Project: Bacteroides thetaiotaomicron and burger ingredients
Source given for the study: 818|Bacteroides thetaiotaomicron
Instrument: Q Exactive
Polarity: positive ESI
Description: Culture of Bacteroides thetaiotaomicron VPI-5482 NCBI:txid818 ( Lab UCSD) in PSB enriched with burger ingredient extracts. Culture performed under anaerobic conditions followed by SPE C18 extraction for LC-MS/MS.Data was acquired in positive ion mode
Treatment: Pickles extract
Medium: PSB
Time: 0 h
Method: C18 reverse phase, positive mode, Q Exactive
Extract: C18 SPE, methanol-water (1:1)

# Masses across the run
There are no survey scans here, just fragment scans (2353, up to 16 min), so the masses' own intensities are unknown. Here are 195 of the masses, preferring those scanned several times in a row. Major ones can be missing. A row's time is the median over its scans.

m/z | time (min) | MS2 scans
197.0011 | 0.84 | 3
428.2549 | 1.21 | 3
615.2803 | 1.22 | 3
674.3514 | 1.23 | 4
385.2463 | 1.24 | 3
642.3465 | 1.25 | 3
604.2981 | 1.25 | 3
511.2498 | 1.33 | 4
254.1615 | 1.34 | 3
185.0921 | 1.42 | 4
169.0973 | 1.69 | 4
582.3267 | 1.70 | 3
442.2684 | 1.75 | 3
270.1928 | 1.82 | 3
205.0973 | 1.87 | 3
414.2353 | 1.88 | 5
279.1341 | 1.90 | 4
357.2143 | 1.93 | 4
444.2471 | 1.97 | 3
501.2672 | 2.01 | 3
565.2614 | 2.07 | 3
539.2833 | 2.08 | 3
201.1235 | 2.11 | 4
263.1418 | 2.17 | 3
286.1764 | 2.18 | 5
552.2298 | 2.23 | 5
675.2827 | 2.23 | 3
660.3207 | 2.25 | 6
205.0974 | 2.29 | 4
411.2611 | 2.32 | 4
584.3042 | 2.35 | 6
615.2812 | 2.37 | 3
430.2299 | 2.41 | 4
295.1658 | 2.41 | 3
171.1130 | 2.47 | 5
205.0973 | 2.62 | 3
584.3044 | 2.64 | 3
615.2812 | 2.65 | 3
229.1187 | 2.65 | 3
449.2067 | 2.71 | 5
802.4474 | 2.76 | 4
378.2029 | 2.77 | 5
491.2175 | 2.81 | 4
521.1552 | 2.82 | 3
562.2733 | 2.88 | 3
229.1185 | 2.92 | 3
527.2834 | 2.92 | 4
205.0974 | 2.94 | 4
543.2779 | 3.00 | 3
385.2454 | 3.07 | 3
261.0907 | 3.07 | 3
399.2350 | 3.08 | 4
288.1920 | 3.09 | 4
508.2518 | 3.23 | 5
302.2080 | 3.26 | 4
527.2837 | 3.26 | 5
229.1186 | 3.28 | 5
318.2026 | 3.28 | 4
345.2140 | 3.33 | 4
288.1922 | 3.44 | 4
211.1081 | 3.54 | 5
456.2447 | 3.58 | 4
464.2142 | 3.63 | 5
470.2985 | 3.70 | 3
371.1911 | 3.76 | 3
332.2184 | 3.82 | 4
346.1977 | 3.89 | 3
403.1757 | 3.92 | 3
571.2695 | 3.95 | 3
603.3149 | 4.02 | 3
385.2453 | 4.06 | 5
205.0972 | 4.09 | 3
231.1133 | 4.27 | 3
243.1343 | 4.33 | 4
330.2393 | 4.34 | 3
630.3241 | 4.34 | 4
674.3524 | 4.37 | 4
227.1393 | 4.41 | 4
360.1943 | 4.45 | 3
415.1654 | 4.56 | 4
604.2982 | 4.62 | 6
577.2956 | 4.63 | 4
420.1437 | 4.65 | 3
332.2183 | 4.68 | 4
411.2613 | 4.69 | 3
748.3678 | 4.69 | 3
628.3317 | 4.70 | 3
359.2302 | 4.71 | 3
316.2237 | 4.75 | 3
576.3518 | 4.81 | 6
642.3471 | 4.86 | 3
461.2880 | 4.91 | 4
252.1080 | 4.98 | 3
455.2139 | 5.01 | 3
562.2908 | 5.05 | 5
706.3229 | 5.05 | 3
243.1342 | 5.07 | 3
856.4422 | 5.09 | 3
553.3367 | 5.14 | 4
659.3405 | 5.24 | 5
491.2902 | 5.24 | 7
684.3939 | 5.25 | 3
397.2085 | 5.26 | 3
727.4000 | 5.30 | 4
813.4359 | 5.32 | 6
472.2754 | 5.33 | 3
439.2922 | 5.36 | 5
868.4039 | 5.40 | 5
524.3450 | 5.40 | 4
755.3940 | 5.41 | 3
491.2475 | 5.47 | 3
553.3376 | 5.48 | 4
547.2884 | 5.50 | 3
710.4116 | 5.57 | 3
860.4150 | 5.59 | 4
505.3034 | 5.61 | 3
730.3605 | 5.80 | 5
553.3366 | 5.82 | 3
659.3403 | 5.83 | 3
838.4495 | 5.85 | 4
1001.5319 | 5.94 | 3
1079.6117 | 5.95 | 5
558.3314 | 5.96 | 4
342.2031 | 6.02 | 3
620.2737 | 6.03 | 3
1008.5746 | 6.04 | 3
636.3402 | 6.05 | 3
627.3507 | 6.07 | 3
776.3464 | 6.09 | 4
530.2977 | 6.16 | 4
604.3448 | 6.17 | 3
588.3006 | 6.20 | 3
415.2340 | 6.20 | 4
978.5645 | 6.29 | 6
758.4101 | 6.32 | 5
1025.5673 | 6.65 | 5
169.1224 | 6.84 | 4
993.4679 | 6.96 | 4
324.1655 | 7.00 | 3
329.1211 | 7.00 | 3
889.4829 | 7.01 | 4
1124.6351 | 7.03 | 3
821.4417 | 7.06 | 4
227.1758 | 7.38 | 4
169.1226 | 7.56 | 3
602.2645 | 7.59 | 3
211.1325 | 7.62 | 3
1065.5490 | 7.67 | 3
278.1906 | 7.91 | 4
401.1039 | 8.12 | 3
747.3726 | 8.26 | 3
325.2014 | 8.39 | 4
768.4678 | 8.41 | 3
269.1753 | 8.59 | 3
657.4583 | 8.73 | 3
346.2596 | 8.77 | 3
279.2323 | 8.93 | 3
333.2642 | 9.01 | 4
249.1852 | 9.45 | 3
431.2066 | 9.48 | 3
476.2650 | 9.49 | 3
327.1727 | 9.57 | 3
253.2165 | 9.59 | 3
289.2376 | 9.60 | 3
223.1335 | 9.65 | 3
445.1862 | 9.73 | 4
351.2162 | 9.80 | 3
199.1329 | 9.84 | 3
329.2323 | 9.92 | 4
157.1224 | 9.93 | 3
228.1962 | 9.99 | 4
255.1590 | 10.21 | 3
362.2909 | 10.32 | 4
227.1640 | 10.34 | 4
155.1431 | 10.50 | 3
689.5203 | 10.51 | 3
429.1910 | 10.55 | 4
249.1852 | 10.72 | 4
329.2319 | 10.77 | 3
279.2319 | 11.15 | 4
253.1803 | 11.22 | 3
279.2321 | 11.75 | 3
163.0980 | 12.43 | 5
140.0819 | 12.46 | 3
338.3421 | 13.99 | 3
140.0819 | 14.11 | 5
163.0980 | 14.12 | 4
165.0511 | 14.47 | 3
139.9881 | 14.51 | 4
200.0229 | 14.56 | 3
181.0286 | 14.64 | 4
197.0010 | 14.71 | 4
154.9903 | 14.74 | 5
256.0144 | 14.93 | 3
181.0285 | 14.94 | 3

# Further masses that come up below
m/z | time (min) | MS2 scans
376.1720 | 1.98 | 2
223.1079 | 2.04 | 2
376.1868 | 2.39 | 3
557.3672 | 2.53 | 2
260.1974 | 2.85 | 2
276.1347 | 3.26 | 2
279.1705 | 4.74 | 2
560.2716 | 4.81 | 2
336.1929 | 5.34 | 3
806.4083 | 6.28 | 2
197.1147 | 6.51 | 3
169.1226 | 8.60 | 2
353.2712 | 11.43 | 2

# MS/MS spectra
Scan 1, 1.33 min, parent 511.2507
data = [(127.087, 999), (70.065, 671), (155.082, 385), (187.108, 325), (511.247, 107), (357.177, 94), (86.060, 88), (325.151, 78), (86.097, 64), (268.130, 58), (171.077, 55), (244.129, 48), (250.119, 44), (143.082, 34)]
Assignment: Tentatively CC(NC(=O)C1CCCN1C(=O)CNC(=O)C1CC(O)CN1C(=O)C1CCCN1C(=O)CN)C(=O)O or a related isomer (C22H34N6O8, [M+H]+).
Peaks:
  m/z 70.065 C4H8N+
  m/z 86.060 C4H8NO+
  m/z 86.097 C5H12N+
  m/z 127.087 C6H11N2O+
  m/z 155.082 C7H11N2O2+
  m/z 171.077 C7H11N2O3+
  m/z 187.108 C8H15N2O3+
  m/z 244.129 C10H18N3O4+
  m/z 250.119 C12H16N3O3+
  m/z 268.130 C12H18N3O4+
  m/z 325.151 C14H21N4O5+
  m/z 357.177 C15H25N4O6+
  m/z 511.247 precursor

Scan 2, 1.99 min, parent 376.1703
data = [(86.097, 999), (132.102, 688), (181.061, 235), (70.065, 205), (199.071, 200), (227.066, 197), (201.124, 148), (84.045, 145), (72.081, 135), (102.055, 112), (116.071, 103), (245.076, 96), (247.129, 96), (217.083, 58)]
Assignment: Tentatively Glu-Asp-Ile, CCC(C)C(NC(=O)C(CC(=O)O)NC(=O)C(N)CCC(=O)O)C(=O)O or a related isomer (C15H25N3O8, [M+H]+).
Peaks:
  m/z 70.065 C4H8N+
  m/z 72.081 C4H10N+
  m/z 84.045 C4H6NO+
  m/z 86.097 C5H12N+
  m/z 102.055 C4H8NO2+
  m/z 116.071 C5H10NO2+
  m/z 132.102 C6H14NO2+
  m/z 181.061 C8H9N2O3+
  m/z 199.071 C8H11N2O4+
  m/z 201.124 C9H17N2O3+
  m/z 217.083 C8H13N2O5+
  m/z 227.066 C9H11N2O5+
  m/z 247.129 C10H19N2O5+
Structure candidates for C15H25N3O8 [M+H]+, most likely first:
  Glu-Asp-Ile, CCC(C)C(NC(=O)C(CC(=O)O)NC(=O)C(N)CCC(=O)O)C(=O)O: 0.27
  Glu-Asp-Leu, CC(C)CC(NC(=O)C(CC(=O)O)NC(=O)C(N)CCC(=O)O)C(=O)O: 0.08
  not listed: 0.65

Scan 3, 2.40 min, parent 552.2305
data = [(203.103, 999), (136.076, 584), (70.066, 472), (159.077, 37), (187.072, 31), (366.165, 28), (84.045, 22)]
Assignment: Tentatively CC(NC(=O)C(N)CC(=O)O)C(=O)NC(Cc1ccc(O)cc1)C(=O)N1CCCC1C(=O)NC(CO)C(=O)O or a related isomer (C24H33N5O10, [M+H]+). Likely class: Polypeptides.
Peaks:
  m/z 70.066 C4H8N+
  m/z 136.076 C8H10NO+
  m/z 203.103 C8H15N2O4+
Structure candidates for C24H33N5O10 [M+H]+, most likely first:
  CC(NC(=O)C(N)CC(=O)O)C(=O)NC(Cc1ccc(O)cc1)C(=O)N1CCCC1C(=O)NC(CO)C(=O)O: 0.24
  NCC(=O)NC(CCC(=O)O)C(=O)NC(Cc1ccc(O)cc1)C(=O)N1CCCC1C(=O)NC(CO)C(=O)O (in silico): 0.03
  not listed: 0.73

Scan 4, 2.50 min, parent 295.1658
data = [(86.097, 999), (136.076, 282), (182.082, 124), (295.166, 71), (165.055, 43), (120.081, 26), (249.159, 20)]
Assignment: Tentatively H-Leu-Tyr-OH, CC(C)CC(N)C(=O)NC(Cc1ccc(O)cc1)C(=O)O or a related isomer (C15H22N2O4, [M+H]+).
Peaks:
  m/z 86.097 C5H12N+
  m/z 136.076 C8H10NO+
  m/z 165.055 C9H9O3+
  m/z 182.082 C9H12NO3+
  m/z 295.166 precursor

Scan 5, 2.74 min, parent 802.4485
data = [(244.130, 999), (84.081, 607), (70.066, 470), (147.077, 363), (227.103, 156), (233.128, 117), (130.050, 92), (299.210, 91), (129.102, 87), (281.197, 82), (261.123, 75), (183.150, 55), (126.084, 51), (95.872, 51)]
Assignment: Likely CC(NC(=O)C(N)CCCCN)C(=O)NC(C(=O)N1CCCC1C(=O)NC(Cc1ccc(O)cc1)C(=O)N1CCCC1C(=O)NC(CCC(N)=O)C(=O)O)C(C)C or a close isomer (C38H59N9O10, [M+H]+).
Peaks:
  m/z 70.066 C4H8N+
  m/z 84.081 C5H10N+
  m/z 129.102 C6H13N2O+
  m/z 130.050 C5H8NO3+
  m/z 147.077 C5H11N2O3+
  m/z 183.150 C10H19N2O+
  m/z 227.103 C10H15N2O4+
  m/z 233.128 C13H17N2O2+
  m/z 244.130 C10H18N3O4+
  m/z 261.123 C14H17N2O3+

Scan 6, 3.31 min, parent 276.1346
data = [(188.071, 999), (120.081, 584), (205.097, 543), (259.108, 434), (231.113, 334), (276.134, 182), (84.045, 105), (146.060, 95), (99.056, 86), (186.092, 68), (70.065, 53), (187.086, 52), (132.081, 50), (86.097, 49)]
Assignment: Tentatively Alanyl-tryptophan, CC(N)C(=O)NC(Cc1c[nH]c2ccccc12)C(=O)O or a related isomer (C14H17N3O3, [M+H]+).
Peaks:
  m/z 70.065 C4H8N+
  m/z 84.045 C4H6NO+
  m/z 86.097 C5H12N+
  m/z 99.056 C4H7N2O+
  m/z 120.081 C8H10N+
  m/z 132.081 C9H10N+
  m/z 146.060 C9H8NO+
  m/z 186.092 C12H12NO+
  m/z 187.086 C11H11N2O+
  m/z 188.071 C11H10NO2+
  m/z 205.097 C11H13N2O2+
  m/z 231.113 C13H15N2O2+
  m/z 259.108 C14H15N2O3+
  m/z 276.134 precursor

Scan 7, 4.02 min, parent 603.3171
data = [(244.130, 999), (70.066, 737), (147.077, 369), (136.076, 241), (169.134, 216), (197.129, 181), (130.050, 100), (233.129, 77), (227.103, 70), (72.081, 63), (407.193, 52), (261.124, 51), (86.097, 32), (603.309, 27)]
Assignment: Likely CC(C)C(N)C(=O)N1CCCC1C(=O)NC(Cc1ccc(O)cc1)C(=O)N1CCCC1C(=O)NC(CCC(N)=O)C(=O)O or a close isomer (C29H42N6O8, [M+H]+). Likely class: Polypeptides.
Peaks:
  m/z 70.066 C4H8N+
  m/z 72.081 C4H10N+
  m/z 130.050 C5H8NO3+
  m/z 136.076 C8H10NO+
  m/z 147.077 C5H11N2O3+
  m/z 169.134 C9H17N2O+
  m/z 197.129 C10H17N2O2+
  m/z 227.103 C10H15N2O4+
  m/z 233.129 C13H17N2O2+
  m/z 244.130 C10H18N3O4+
  m/z 261.124 C14H17N2O3+
  m/z 407.193 C19H27N4O6+
  m/z 603.309 precursor

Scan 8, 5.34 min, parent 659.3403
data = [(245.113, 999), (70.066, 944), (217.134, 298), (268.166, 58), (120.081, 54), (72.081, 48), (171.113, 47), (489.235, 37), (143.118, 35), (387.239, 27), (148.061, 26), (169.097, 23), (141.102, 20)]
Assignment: Likely CC(NC(=O)C(N)C(C)C)C(=O)N1CCCC1C(=O)NC(Cc1ccccc1)C(=O)N1CCCC1C(=O)NC(CCC(=O)O)C(=O)O or a close isomer (C32H46N6O9, [M+H]+). Likely class: Carboxylic acids and derivatives.
Peaks:
  m/z 70.066 C4H8N+
  m/z 72.081 C4H10N+
  m/z 120.081 C8H10N+
  m/z 171.113 C8H15N2O2+
  m/z 217.134 C13H17N2O+
  m/z 245.113 C10H17N2O5+
  m/z 268.166 C13H22N3O3+

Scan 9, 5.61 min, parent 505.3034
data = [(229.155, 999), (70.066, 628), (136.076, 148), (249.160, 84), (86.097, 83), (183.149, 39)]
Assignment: Tentatively CCC(C)C(NC(=O)C1CCCN1C(=O)C(NC(=O)C(N)Cc1ccc(O)cc1)C(C)CC)C(=O)O or a related isomer (C26H40N4O6, [M+H]+).
Peaks:
  m/z 70.066 C4H8N+
  m/z 86.097 C5H12N+
  m/z 136.076 C8H10NO+
  m/z 229.155 C11H21N2O3+
  m/z 249.160 C14H21N2O2+

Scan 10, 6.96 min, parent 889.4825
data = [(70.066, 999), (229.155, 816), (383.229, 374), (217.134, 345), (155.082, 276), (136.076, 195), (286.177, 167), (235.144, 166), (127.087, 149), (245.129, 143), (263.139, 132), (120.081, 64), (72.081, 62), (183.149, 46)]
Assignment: Tentatively CCC(C)C(NC(=O)C1CCCN1C(=O)CNC(=O)C1CCCN1C(=O)C(Cc1ccccc1)NC(=O)C1CCCN1C(=O)C(Cc1ccc(O)cc1)NC(=O)C(N)C(C)C)C(=O)O or a related isomer (C46H64N8O10, [M+H]+).
Peaks:
  m/z 70.066 C4H8N+
  m/z 72.081 C4H10N+
  m/z 120.081 C8H10N+
  m/z 127.087 C6H11N2O+
  m/z 136.076 C8H10NO+
  m/z 155.082 C7H11N2O2+
  m/z 183.149 C10H19N2O+
  m/z 217.134 C13H17N2O+
  m/z 229.155 C11H21N2O3+
  m/z 235.144 C13H19N2O2+
  m/z 245.129 C14H17N2O2+
  m/z 263.139 C14H19N2O3+
  m/z 286.177 C13H24N3O4+
Structure candidates for C46H64N8O10 [M+H]+, most likely first:
  CCC(C)C(NC(=O)C1CCCN1C(=O)CNC(=O)C1CCCN1C(=O)C(Cc1ccccc1)NC(=O)C1CCCN1C(=O)C(Cc1ccc(O)cc1)NC(=O)C(N)C(C)C)C(=O)O: 0.23
  CCC(C)C(NC(=O)C1CCCN1C(=O)CNC(=O)C1CCCN1C(=O)C(Cc1ccccc1)NC(=O)C1CCCN1C(=O)C(NC(=O)C(N)Cc1ccc(O)cc1)C(C)C)C(=O)O (in silico): 0.03
  not listed: 0.74

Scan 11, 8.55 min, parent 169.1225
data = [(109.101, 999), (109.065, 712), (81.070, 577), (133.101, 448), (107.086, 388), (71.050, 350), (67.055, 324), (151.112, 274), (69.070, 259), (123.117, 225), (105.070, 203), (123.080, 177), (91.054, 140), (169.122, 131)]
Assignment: C10H18O3, seen as [M+H-H2O]+. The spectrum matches 3-hydroxy-4-decenoic acid, CCCCCC=CC(O)CC(=O)O (MSI level 2).
Peaks:
  m/z 67.055 C5H7+
  m/z 69.070 C5H9+
  m/z 71.050 C4H7O+
  m/z 81.070 C6H9+
  m/z 91.054 C7H7+
  m/z 105.070 C8H9+
  m/z 107.086 C8H11+
  m/z 109.065 C7H9O+
  m/z 109.101 C8H13+
  m/z 123.080 C8H11O+
  m/z 123.117 C9H15+
  m/z 133.101 C10H13+
  m/z 151.112 C10H15O+
  m/z 169.122 precursor

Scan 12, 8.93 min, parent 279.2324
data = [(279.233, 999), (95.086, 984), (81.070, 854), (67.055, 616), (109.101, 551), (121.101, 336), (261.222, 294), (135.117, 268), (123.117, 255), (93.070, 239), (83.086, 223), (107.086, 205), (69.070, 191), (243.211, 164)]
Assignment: Lipid FA 18:3 (C18H30O2, [M+H]+), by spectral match.
Peaks:
  m/z 67.055 C5H7+
  m/z 69.070 C5H9+
  m/z 81.070 C6H9+
  m/z 83.086 C6H11+
  m/z 93.070 C7H9+
  m/z 95.086 C7H11+
  m/z 107.086 C8H11+
  m/z 109.101 C8H13+
  m/z 121.101 C9H13+
  m/z 123.117 C9H15+
  m/z 135.117 C10H15+
  m/z 243.211 C18H27+
  m/z 261.222 C18H29O+
  m/z 279.233 precursor

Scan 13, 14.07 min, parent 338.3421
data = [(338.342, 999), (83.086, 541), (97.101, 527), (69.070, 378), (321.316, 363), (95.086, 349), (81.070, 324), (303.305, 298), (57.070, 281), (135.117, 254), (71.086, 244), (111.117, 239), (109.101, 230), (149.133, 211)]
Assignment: FA 22:1 amide, C22H43NO, [M+H]+ (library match).
Peaks:
  m/z 57.070 C4H9+
  m/z 69.070 C5H9+
  m/z 71.086 C5H11+
  m/z 81.070 C6H9+
  m/z 83.086 C6H11+
  m/z 95.086 C7H11+
  m/z 97.101 C7H13+
  m/z 109.101 C8H13+
  m/z 111.117 C8H15+
  m/z 135.117 C10H15+
  m/z 149.133 C11H17+
  m/z 303.305 C22H39+
  m/z 321.316 C22H41O+
  m/z 338.342 precursor

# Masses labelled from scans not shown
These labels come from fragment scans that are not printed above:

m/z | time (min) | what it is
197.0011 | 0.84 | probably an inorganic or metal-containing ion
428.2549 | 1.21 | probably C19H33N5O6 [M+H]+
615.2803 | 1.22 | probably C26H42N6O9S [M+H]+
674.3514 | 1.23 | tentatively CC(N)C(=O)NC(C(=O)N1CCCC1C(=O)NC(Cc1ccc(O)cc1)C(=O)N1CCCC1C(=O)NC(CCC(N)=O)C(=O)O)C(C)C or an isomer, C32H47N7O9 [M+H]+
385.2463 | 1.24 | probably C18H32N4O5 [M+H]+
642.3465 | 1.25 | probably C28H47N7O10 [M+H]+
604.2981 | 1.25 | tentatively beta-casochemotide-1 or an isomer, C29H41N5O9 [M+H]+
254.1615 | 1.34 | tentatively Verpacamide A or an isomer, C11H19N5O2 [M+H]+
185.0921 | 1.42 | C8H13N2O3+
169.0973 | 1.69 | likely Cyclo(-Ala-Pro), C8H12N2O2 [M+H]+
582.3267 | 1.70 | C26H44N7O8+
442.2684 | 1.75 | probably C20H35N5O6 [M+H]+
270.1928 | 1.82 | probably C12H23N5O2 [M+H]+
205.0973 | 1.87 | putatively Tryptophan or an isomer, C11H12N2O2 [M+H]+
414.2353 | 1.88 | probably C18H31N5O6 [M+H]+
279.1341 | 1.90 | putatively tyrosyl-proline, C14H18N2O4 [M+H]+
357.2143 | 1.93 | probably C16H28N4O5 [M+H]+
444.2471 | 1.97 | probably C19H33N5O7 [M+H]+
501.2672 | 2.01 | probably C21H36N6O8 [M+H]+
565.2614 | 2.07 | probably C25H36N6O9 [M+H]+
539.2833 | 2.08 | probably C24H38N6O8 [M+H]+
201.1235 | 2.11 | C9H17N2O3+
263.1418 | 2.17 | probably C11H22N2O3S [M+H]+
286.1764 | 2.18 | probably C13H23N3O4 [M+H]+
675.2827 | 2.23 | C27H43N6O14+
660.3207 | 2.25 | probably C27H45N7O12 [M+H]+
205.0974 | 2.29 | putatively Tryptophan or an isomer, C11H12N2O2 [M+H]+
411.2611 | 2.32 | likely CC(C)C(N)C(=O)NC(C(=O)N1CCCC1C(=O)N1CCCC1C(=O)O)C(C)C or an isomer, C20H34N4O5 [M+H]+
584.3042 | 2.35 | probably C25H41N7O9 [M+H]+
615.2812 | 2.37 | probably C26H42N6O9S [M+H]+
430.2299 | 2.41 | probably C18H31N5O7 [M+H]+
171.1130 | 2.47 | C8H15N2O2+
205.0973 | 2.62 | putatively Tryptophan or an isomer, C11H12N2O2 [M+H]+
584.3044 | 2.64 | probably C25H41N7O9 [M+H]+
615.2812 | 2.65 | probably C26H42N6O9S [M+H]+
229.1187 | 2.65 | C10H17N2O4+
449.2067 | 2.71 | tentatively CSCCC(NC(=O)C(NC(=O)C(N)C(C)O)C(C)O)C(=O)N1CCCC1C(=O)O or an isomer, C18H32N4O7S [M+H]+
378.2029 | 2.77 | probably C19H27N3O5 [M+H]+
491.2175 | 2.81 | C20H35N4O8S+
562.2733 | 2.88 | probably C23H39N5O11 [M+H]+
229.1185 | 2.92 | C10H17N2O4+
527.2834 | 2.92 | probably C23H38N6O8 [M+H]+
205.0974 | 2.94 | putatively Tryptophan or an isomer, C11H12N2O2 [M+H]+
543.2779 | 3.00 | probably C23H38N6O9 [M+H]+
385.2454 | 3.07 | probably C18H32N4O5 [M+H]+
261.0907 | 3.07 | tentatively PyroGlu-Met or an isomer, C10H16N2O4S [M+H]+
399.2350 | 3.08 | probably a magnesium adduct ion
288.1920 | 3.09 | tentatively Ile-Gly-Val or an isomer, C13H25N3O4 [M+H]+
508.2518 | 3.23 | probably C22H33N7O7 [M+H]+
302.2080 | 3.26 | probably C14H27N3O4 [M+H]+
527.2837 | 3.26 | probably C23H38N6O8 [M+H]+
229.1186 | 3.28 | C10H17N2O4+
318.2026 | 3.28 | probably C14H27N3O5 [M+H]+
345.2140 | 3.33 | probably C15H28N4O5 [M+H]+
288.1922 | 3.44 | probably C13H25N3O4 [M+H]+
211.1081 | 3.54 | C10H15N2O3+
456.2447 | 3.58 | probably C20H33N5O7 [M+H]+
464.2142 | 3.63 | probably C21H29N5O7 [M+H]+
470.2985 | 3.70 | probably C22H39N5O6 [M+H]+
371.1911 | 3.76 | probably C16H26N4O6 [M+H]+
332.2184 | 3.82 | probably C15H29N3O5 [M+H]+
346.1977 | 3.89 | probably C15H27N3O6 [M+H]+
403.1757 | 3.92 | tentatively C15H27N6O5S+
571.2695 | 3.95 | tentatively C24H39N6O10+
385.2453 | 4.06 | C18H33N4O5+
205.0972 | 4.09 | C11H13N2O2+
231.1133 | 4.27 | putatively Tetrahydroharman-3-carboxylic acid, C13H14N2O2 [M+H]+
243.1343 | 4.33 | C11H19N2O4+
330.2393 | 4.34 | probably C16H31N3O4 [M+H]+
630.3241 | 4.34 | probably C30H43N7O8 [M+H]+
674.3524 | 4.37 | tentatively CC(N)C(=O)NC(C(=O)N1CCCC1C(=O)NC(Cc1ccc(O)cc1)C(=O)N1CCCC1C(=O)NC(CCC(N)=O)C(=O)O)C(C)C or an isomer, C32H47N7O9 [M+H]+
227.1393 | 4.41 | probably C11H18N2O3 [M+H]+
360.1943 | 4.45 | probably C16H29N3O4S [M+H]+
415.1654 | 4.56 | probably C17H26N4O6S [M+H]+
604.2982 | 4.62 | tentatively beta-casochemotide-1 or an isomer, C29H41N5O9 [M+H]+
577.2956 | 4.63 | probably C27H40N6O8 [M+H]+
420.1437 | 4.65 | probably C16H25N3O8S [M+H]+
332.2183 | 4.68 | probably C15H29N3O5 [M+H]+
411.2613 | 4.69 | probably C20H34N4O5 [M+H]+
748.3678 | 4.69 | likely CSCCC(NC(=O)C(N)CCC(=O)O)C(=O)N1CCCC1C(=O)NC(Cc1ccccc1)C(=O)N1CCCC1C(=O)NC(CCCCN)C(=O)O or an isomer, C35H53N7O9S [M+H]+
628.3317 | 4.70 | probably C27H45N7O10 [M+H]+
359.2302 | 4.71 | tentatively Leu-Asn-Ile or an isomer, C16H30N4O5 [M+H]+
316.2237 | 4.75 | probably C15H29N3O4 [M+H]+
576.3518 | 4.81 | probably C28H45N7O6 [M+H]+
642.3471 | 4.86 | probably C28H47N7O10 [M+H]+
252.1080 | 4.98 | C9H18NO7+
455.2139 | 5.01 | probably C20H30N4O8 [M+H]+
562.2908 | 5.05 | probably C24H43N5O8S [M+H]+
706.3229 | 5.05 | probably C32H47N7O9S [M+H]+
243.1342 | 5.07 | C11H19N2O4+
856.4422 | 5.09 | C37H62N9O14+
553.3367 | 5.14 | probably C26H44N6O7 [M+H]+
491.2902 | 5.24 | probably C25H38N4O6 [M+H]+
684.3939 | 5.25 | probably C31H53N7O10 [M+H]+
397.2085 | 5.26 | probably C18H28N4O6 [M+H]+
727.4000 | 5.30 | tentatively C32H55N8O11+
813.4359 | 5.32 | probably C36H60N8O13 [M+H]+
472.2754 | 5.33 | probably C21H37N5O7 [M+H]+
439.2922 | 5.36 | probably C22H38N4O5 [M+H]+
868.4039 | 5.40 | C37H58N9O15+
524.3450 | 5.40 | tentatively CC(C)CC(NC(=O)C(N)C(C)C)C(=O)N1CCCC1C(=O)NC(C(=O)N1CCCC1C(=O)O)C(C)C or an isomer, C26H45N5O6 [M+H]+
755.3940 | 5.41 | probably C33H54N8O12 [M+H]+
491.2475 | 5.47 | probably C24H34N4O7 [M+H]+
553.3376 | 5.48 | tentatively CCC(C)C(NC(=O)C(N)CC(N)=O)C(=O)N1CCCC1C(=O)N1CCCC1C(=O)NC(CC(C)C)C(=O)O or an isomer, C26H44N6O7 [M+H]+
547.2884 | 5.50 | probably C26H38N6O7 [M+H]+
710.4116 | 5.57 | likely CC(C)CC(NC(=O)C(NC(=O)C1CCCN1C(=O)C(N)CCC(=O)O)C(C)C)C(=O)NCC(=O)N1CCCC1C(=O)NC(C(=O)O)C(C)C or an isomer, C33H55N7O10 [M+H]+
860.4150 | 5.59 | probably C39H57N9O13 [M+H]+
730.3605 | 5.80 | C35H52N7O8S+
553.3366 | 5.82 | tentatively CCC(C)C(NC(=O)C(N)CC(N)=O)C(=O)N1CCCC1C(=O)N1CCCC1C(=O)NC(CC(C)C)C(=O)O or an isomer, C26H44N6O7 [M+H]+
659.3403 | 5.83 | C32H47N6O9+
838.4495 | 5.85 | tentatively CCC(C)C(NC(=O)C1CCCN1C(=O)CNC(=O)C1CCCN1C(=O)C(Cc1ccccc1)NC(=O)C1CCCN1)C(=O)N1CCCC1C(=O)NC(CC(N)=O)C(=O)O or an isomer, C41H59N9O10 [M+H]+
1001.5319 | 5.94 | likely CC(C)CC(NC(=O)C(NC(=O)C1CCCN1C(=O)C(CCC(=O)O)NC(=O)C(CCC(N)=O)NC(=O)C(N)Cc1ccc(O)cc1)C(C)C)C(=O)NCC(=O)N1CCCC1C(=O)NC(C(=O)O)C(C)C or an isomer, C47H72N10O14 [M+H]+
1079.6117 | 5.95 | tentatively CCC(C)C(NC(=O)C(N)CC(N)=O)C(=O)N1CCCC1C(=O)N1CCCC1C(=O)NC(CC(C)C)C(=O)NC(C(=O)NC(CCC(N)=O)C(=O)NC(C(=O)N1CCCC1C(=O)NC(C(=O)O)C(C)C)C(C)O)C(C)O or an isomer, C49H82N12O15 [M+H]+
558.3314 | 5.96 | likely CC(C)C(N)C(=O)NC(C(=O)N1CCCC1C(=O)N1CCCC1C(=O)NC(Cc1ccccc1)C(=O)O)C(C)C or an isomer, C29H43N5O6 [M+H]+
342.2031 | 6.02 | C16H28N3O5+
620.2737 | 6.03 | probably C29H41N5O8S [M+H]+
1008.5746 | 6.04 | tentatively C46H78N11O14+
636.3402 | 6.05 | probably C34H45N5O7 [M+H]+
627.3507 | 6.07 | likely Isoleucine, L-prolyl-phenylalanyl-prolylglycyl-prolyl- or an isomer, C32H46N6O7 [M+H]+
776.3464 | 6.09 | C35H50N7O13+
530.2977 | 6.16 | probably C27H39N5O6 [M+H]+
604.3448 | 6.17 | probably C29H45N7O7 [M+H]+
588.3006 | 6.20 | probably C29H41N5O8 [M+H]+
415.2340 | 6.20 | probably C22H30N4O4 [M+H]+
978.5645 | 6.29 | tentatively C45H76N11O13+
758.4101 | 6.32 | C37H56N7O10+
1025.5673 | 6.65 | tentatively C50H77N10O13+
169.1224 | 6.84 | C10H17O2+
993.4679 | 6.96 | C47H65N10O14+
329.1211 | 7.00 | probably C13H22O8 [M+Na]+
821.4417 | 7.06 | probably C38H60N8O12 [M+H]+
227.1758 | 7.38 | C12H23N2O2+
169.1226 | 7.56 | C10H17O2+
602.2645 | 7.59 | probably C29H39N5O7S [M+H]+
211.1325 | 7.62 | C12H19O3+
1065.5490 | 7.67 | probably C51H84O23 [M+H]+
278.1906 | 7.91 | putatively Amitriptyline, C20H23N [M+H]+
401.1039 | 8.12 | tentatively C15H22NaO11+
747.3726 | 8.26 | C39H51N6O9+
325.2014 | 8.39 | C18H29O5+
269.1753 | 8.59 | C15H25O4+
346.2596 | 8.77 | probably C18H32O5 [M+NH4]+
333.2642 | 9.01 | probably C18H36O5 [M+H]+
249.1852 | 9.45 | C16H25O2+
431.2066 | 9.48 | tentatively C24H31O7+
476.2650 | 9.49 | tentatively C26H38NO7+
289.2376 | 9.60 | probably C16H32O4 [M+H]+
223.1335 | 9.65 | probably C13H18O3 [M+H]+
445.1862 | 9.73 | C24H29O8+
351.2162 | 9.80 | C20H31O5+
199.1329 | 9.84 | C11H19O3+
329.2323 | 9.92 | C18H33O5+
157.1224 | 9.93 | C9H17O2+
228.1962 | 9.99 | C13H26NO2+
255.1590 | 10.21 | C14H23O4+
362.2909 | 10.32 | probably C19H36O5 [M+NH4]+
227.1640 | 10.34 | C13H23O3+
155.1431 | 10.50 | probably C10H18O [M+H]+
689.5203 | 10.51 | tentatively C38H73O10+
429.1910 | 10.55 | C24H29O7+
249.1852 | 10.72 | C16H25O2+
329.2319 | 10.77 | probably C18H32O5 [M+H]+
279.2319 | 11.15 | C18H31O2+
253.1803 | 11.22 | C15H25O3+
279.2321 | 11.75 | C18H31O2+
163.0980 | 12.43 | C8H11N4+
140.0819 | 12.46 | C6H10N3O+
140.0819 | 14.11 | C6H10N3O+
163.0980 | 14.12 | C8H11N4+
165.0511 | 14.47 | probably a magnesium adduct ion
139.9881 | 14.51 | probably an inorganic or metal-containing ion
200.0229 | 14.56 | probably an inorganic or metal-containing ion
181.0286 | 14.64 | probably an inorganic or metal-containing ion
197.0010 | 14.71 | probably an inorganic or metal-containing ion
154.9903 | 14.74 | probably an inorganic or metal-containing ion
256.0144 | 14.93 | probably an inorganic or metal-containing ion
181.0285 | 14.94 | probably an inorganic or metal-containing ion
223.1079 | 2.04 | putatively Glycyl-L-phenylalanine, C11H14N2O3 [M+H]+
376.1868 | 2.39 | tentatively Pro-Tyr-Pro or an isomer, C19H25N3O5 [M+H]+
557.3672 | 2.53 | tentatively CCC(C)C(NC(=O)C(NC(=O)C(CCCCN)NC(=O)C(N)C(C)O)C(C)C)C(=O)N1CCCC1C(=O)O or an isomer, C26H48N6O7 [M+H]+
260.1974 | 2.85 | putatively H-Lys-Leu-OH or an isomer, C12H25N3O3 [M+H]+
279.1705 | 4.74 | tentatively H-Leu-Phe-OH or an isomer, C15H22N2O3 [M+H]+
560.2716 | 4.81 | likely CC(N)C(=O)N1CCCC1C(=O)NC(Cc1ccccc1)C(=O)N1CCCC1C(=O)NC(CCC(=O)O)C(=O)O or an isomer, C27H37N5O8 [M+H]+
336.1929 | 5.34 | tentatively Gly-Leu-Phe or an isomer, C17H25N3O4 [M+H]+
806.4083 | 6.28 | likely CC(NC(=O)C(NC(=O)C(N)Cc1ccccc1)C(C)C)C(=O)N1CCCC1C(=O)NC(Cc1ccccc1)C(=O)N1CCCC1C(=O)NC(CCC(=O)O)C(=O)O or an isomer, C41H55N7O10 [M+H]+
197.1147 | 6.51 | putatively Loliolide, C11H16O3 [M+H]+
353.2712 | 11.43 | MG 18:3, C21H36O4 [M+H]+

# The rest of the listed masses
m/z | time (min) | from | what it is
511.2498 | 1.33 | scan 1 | tentatively CC(NC(=O)C1CCCN1C(=O)CNC(=O)C1CC(O)CN1C(=O)C1CCCN1C(=O)CN)C(=O)O or an isomer, C22H34N6O8 [M+H]+
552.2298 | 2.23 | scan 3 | tentatively CC(NC(=O)C(N)CC(=O)O)C(=O)NC(Cc1ccc(O)cc1)C(=O)N1CCCC1C(=O)NC(CO)C(=O)O or an isomer, C24H33N5O10 [M+H]+
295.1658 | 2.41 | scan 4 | tentatively H-Leu-Tyr-OH or an isomer, C15H22N2O4 [M+H]+
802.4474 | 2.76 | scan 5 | likely CC(NC(=O)C(N)CCCCN)C(=O)NC(C(=O)N1CCCC1C(=O)NC(Cc1ccc(O)cc1)C(=O)N1CCCC1C(=O)NC(CCC(N)=O)C(=O)O)C(C)C or an isomer, C38H59N9O10 [M+H]+
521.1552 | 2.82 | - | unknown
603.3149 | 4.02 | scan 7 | likely CC(C)C(N)C(=O)N1CCCC1C(=O)NC(Cc1ccc(O)cc1)C(=O)N1CCCC1C(=O)NC(CCC(N)=O)C(=O)O or an isomer, C29H42N6O8 [M+H]+
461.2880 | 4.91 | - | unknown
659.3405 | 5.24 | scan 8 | likely CC(NC(=O)C(N)C(C)C)C(=O)N1CCCC1C(=O)NC(Cc1ccccc1)C(=O)N1CCCC1C(=O)NC(CCC(=O)O)C(=O)O or an isomer, C32H46N6O9 [M+H]+
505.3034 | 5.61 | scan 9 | tentatively CCC(C)C(NC(=O)C1CCCN1C(=O)C(NC(=O)C(N)Cc1ccc(O)cc1)C(C)CC)C(=O)O or an isomer, C26H40N4O6 [M+H]+
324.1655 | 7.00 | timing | probably [M+NH4]+ of the molecule that gives 329.1211 (C13H22O8)
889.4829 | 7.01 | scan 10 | tentatively CCC(C)C(NC(=O)C1CCCN1C(=O)CNC(=O)C1CCCN1C(=O)C(Cc1ccccc1)NC(=O)C1CCCN1C(=O)C(Cc1ccc(O)cc1)NC(=O)C(N)C(C)C)C(=O)O or an isomer, C46H64N8O10 [M+H]+
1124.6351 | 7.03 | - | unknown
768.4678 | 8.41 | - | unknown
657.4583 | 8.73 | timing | probably [2M+H]+ of the molecule that gives 346.2596 (C18H32O5)
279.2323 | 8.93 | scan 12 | putatively FA 18:3, C18H30O2 [M+H]+
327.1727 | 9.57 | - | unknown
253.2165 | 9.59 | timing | probably [M+H-2H2O]+ of the molecule that gives 289.2376 (C16H32O4)
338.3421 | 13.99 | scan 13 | putatively FA 22:1 amide, C22H43NO [M+H]+, usually a lab contaminant
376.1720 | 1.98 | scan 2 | tentatively Glu-Asp-Ile or an isomer, C15H25N3O8 [M+H]+
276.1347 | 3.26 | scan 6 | tentatively Alanyl-tryptophan or an isomer, C14H17N3O3 [M+H]+
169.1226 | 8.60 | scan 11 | putatively 3-hydroxy-4-decenoic acid, C10H18O3 [M+H-H2O]+

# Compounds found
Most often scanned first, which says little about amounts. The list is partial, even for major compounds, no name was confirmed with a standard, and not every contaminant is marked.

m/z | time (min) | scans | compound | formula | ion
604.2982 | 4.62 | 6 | tentatively beta-casochemotide-1 or an isomer | C29H41N5O9 | [M+H]+
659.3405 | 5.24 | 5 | likely CC(NC(=O)C(N)C(C)C)C(=O)N1CCCC1C(=O)NC(Cc1ccccc1)C(=O)N1CCCC1C(=O)NC(CCC(=O)O)C(=O)O or an isomer | C32H46N6O9 | [M+H]+
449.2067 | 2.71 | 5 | tentatively CSCCC(NC(=O)C(NC(=O)C(N)C(C)O)C(C)O)C(=O)N1CCCC1C(=O)O or an isomer | C18H32N4O7S | [M+H]+
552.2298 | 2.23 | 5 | tentatively CC(NC(=O)C(N)CC(=O)O)C(=O)NC(Cc1ccc(O)cc1)C(=O)N1CCCC1C(=O)NC(CO)C(=O)O or an isomer | C24H33N5O10 | [M+H]+
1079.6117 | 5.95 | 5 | tentatively CCC(C)C(NC(=O)C(N)CC(N)=O)C(=O)N1CCCC1C(=O)N1CCCC1C(=O)NC(CC(C)C)C(=O)NC(C(=O)NC(CCC(N)=O)C(=O)NC(C(=O)N1CCCC1C(=O)NC(C(=O)O)C(C)C)C(C)O)C(C)O or an isomer | C49H82N12O15 | [M+H]+
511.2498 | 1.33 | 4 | tentatively CC(NC(=O)C1CCCN1C(=O)CNC(=O)C1CC(O)CN1C(=O)C1CCCN1C(=O)CN)C(=O)O or an isomer | C22H34N6O8 | [M+H]+
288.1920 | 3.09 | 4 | tentatively Ile-Gly-Val or an isomer | C13H25N3O4 | [M+H]+
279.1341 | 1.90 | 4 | putatively tyrosyl-proline | C14H18N2O4 | [M+H]+
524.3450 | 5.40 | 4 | tentatively CC(C)CC(NC(=O)C(N)C(C)C)C(=O)N1CCCC1C(=O)NC(C(=O)N1CCCC1C(=O)O)C(C)C or an isomer | C26H45N5O6 | [M+H]+
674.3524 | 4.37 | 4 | tentatively CC(N)C(=O)NC(C(=O)N1CCCC1C(=O)NC(Cc1ccc(O)cc1)C(=O)N1CCCC1C(=O)NC(CCC(N)=O)C(=O)O)C(C)C or an isomer | C32H47N7O9 | [M+H]+
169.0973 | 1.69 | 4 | likely Cyclo(-Ala-Pro) | C8H12N2O2 | [M+H]+
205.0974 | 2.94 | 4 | putatively Tryptophan or an isomer | C11H12N2O2 | [M+H]+
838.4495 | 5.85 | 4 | tentatively CCC(C)C(NC(=O)C1CCCN1C(=O)CNC(=O)C1CCCN1C(=O)C(Cc1ccccc1)NC(=O)C1CCCN1)C(=O)N1CCCC1C(=O)NC(CC(N)=O)C(=O)O or an isomer | C41H59N9O10 | [M+H]+
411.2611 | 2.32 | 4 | likely CC(C)C(N)C(=O)NC(C(=O)N1CCCC1C(=O)N1CCCC1C(=O)O)C(C)C or an isomer | C20H34N4O5 | [M+H]+
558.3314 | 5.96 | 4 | likely CC(C)C(N)C(=O)NC(C(=O)N1CCCC1C(=O)N1CCCC1C(=O)NC(Cc1ccccc1)C(=O)O)C(C)C or an isomer | C29H43N5O6 | [M+H]+
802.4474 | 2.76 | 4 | likely CC(NC(=O)C(N)CCCCN)C(=O)NC(C(=O)N1CCCC1C(=O)NC(Cc1ccc(O)cc1)C(=O)N1CCCC1C(=O)NC(CCC(N)=O)C(=O)O)C(C)C or an isomer | C38H59N9O10 | [M+H]+
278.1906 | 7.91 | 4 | putatively Amitriptyline | C20H23N | [M+H]+
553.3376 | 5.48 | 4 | tentatively CCC(C)C(NC(=O)C(N)CC(N)=O)C(=O)N1CCCC1C(=O)N1CCCC1C(=O)NC(CC(C)C)C(=O)O or an isomer | C26H44N6O7 | [M+H]+
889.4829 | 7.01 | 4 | tentatively CCC(C)C(NC(=O)C1CCCN1C(=O)CNC(=O)C1CCCN1C(=O)C(Cc1ccccc1)NC(=O)C1CCCN1C(=O)C(Cc1ccc(O)cc1)NC(=O)C(N)C(C)C)C(=O)O or an isomer | C46H64N8O10 | [M+H]+
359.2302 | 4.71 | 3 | tentatively Leu-Asn-Ile or an isomer | C16H30N4O5 | [M+H]+
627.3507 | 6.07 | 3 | likely Isoleucine, L-prolyl-phenylalanyl-prolylglycyl-prolyl- or an isomer | C32H46N6O7 | [M+H]+
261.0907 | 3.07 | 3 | tentatively PyroGlu-Met or an isomer | C10H16N2O4S | [M+H]+
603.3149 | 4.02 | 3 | likely CC(C)C(N)C(=O)N1CCCC1C(=O)NC(Cc1ccc(O)cc1)C(=O)N1CCCC1C(=O)NC(CCC(N)=O)C(=O)O or an isomer | C29H42N6O8 | [M+H]+
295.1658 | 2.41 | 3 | tentatively H-Leu-Tyr-OH or an isomer | C15H22N2O4 | [M+H]+
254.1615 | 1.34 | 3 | tentatively Verpacamide A or an isomer | C11H19N5O2 | [M+H]+
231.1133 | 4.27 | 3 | putatively Tetrahydroharman-3-carboxylic acid | C13H14N2O2 | [M+H]+
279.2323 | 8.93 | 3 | putatively FA 18:3 | C18H30O2 | [M+H]+
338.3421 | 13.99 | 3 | putatively FA 22:1 amide, usually a lab contaminant | C22H43NO | [M+H]+
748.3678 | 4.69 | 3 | likely CSCCC(NC(=O)C(N)CCC(=O)O)C(=O)N1CCCC1C(=O)NC(Cc1ccccc1)C(=O)N1CCCC1C(=O)NC(CCCCN)C(=O)O or an isomer | C35H53N7O9S | [M+H]+
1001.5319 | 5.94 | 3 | likely CC(C)CC(NC(=O)C(NC(=O)C1CCCN1C(=O)C(CCC(=O)O)NC(=O)C(CCC(N)=O)NC(=O)C(N)Cc1ccc(O)cc1)C(C)C)C(=O)NCC(=O)N1CCCC1C(=O)NC(C(=O)O)C(C)C or an isomer | C47H72N10O14 | [M+H]+
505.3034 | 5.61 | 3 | tentatively CCC(C)C(NC(=O)C1CCCN1C(=O)C(NC(=O)C(N)Cc1ccc(O)cc1)C(C)CC)C(=O)O or an isomer | C26H40N4O6 | [M+H]+
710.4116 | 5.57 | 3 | likely CC(C)CC(NC(=O)C(NC(=O)C1CCCN1C(=O)C(N)CCC(=O)O)C(C)C)C(=O)NCC(=O)N1CCCC1C(=O)NC(C(=O)O)C(C)C or an isomer | C33H55N7O10 | [M+H]+
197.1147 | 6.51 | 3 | putatively Loliolide | C11H16O3 | [M+H]+
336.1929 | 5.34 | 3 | tentatively Gly-Leu-Phe or an isomer | C17H25N3O4 | [M+H]+
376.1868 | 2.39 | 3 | tentatively Pro-Tyr-Pro or an isomer | C19H25N3O5 | [M+H]+
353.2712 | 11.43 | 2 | MG 18:3 | C21H36O4 | [M+H]+
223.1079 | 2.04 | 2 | putatively Glycyl-L-phenylalanine | C11H14N2O3 | [M+H]+
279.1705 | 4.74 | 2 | tentatively H-Leu-Phe-OH or an isomer | C15H22N2O3 | [M+H]+
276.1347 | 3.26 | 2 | tentatively Alanyl-tryptophan or an isomer | C14H17N3O3 | [M+H]+
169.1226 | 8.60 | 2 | putatively 3-hydroxy-4-decenoic acid | C10H18O3 | [M+H-H2O]+
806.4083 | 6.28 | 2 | likely CC(NC(=O)C(NC(=O)C(N)Cc1ccccc1)C(C)C)C(=O)N1CCCC1C(=O)NC(Cc1ccccc1)C(=O)N1CCCC1C(=O)NC(CCC(=O)O)C(=O)O or an isomer | C41H55N7O10 | [M+H]+
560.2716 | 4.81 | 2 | likely CC(N)C(=O)N1CCCC1C(=O)NC(Cc1ccccc1)C(=O)N1CCCC1C(=O)NC(CCC(=O)O)C(=O)O or an isomer | C27H37N5O8 | [M+H]+
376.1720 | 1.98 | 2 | tentatively Glu-Asp-Ile or an isomer | C15H25N3O8 | [M+H]+
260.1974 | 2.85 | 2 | putatively H-Lys-Leu-OH or an isomer | C12H25N3O3 | [M+H]+
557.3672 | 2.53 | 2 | tentatively CCC(C)C(NC(=O)C(NC(=O)C(CCCCN)NC(=O)C(N)C(C)O)C(C)C)C(=O)N1CCCC1C(=O)O or an isomer | C26H48N6O7 | [M+H]+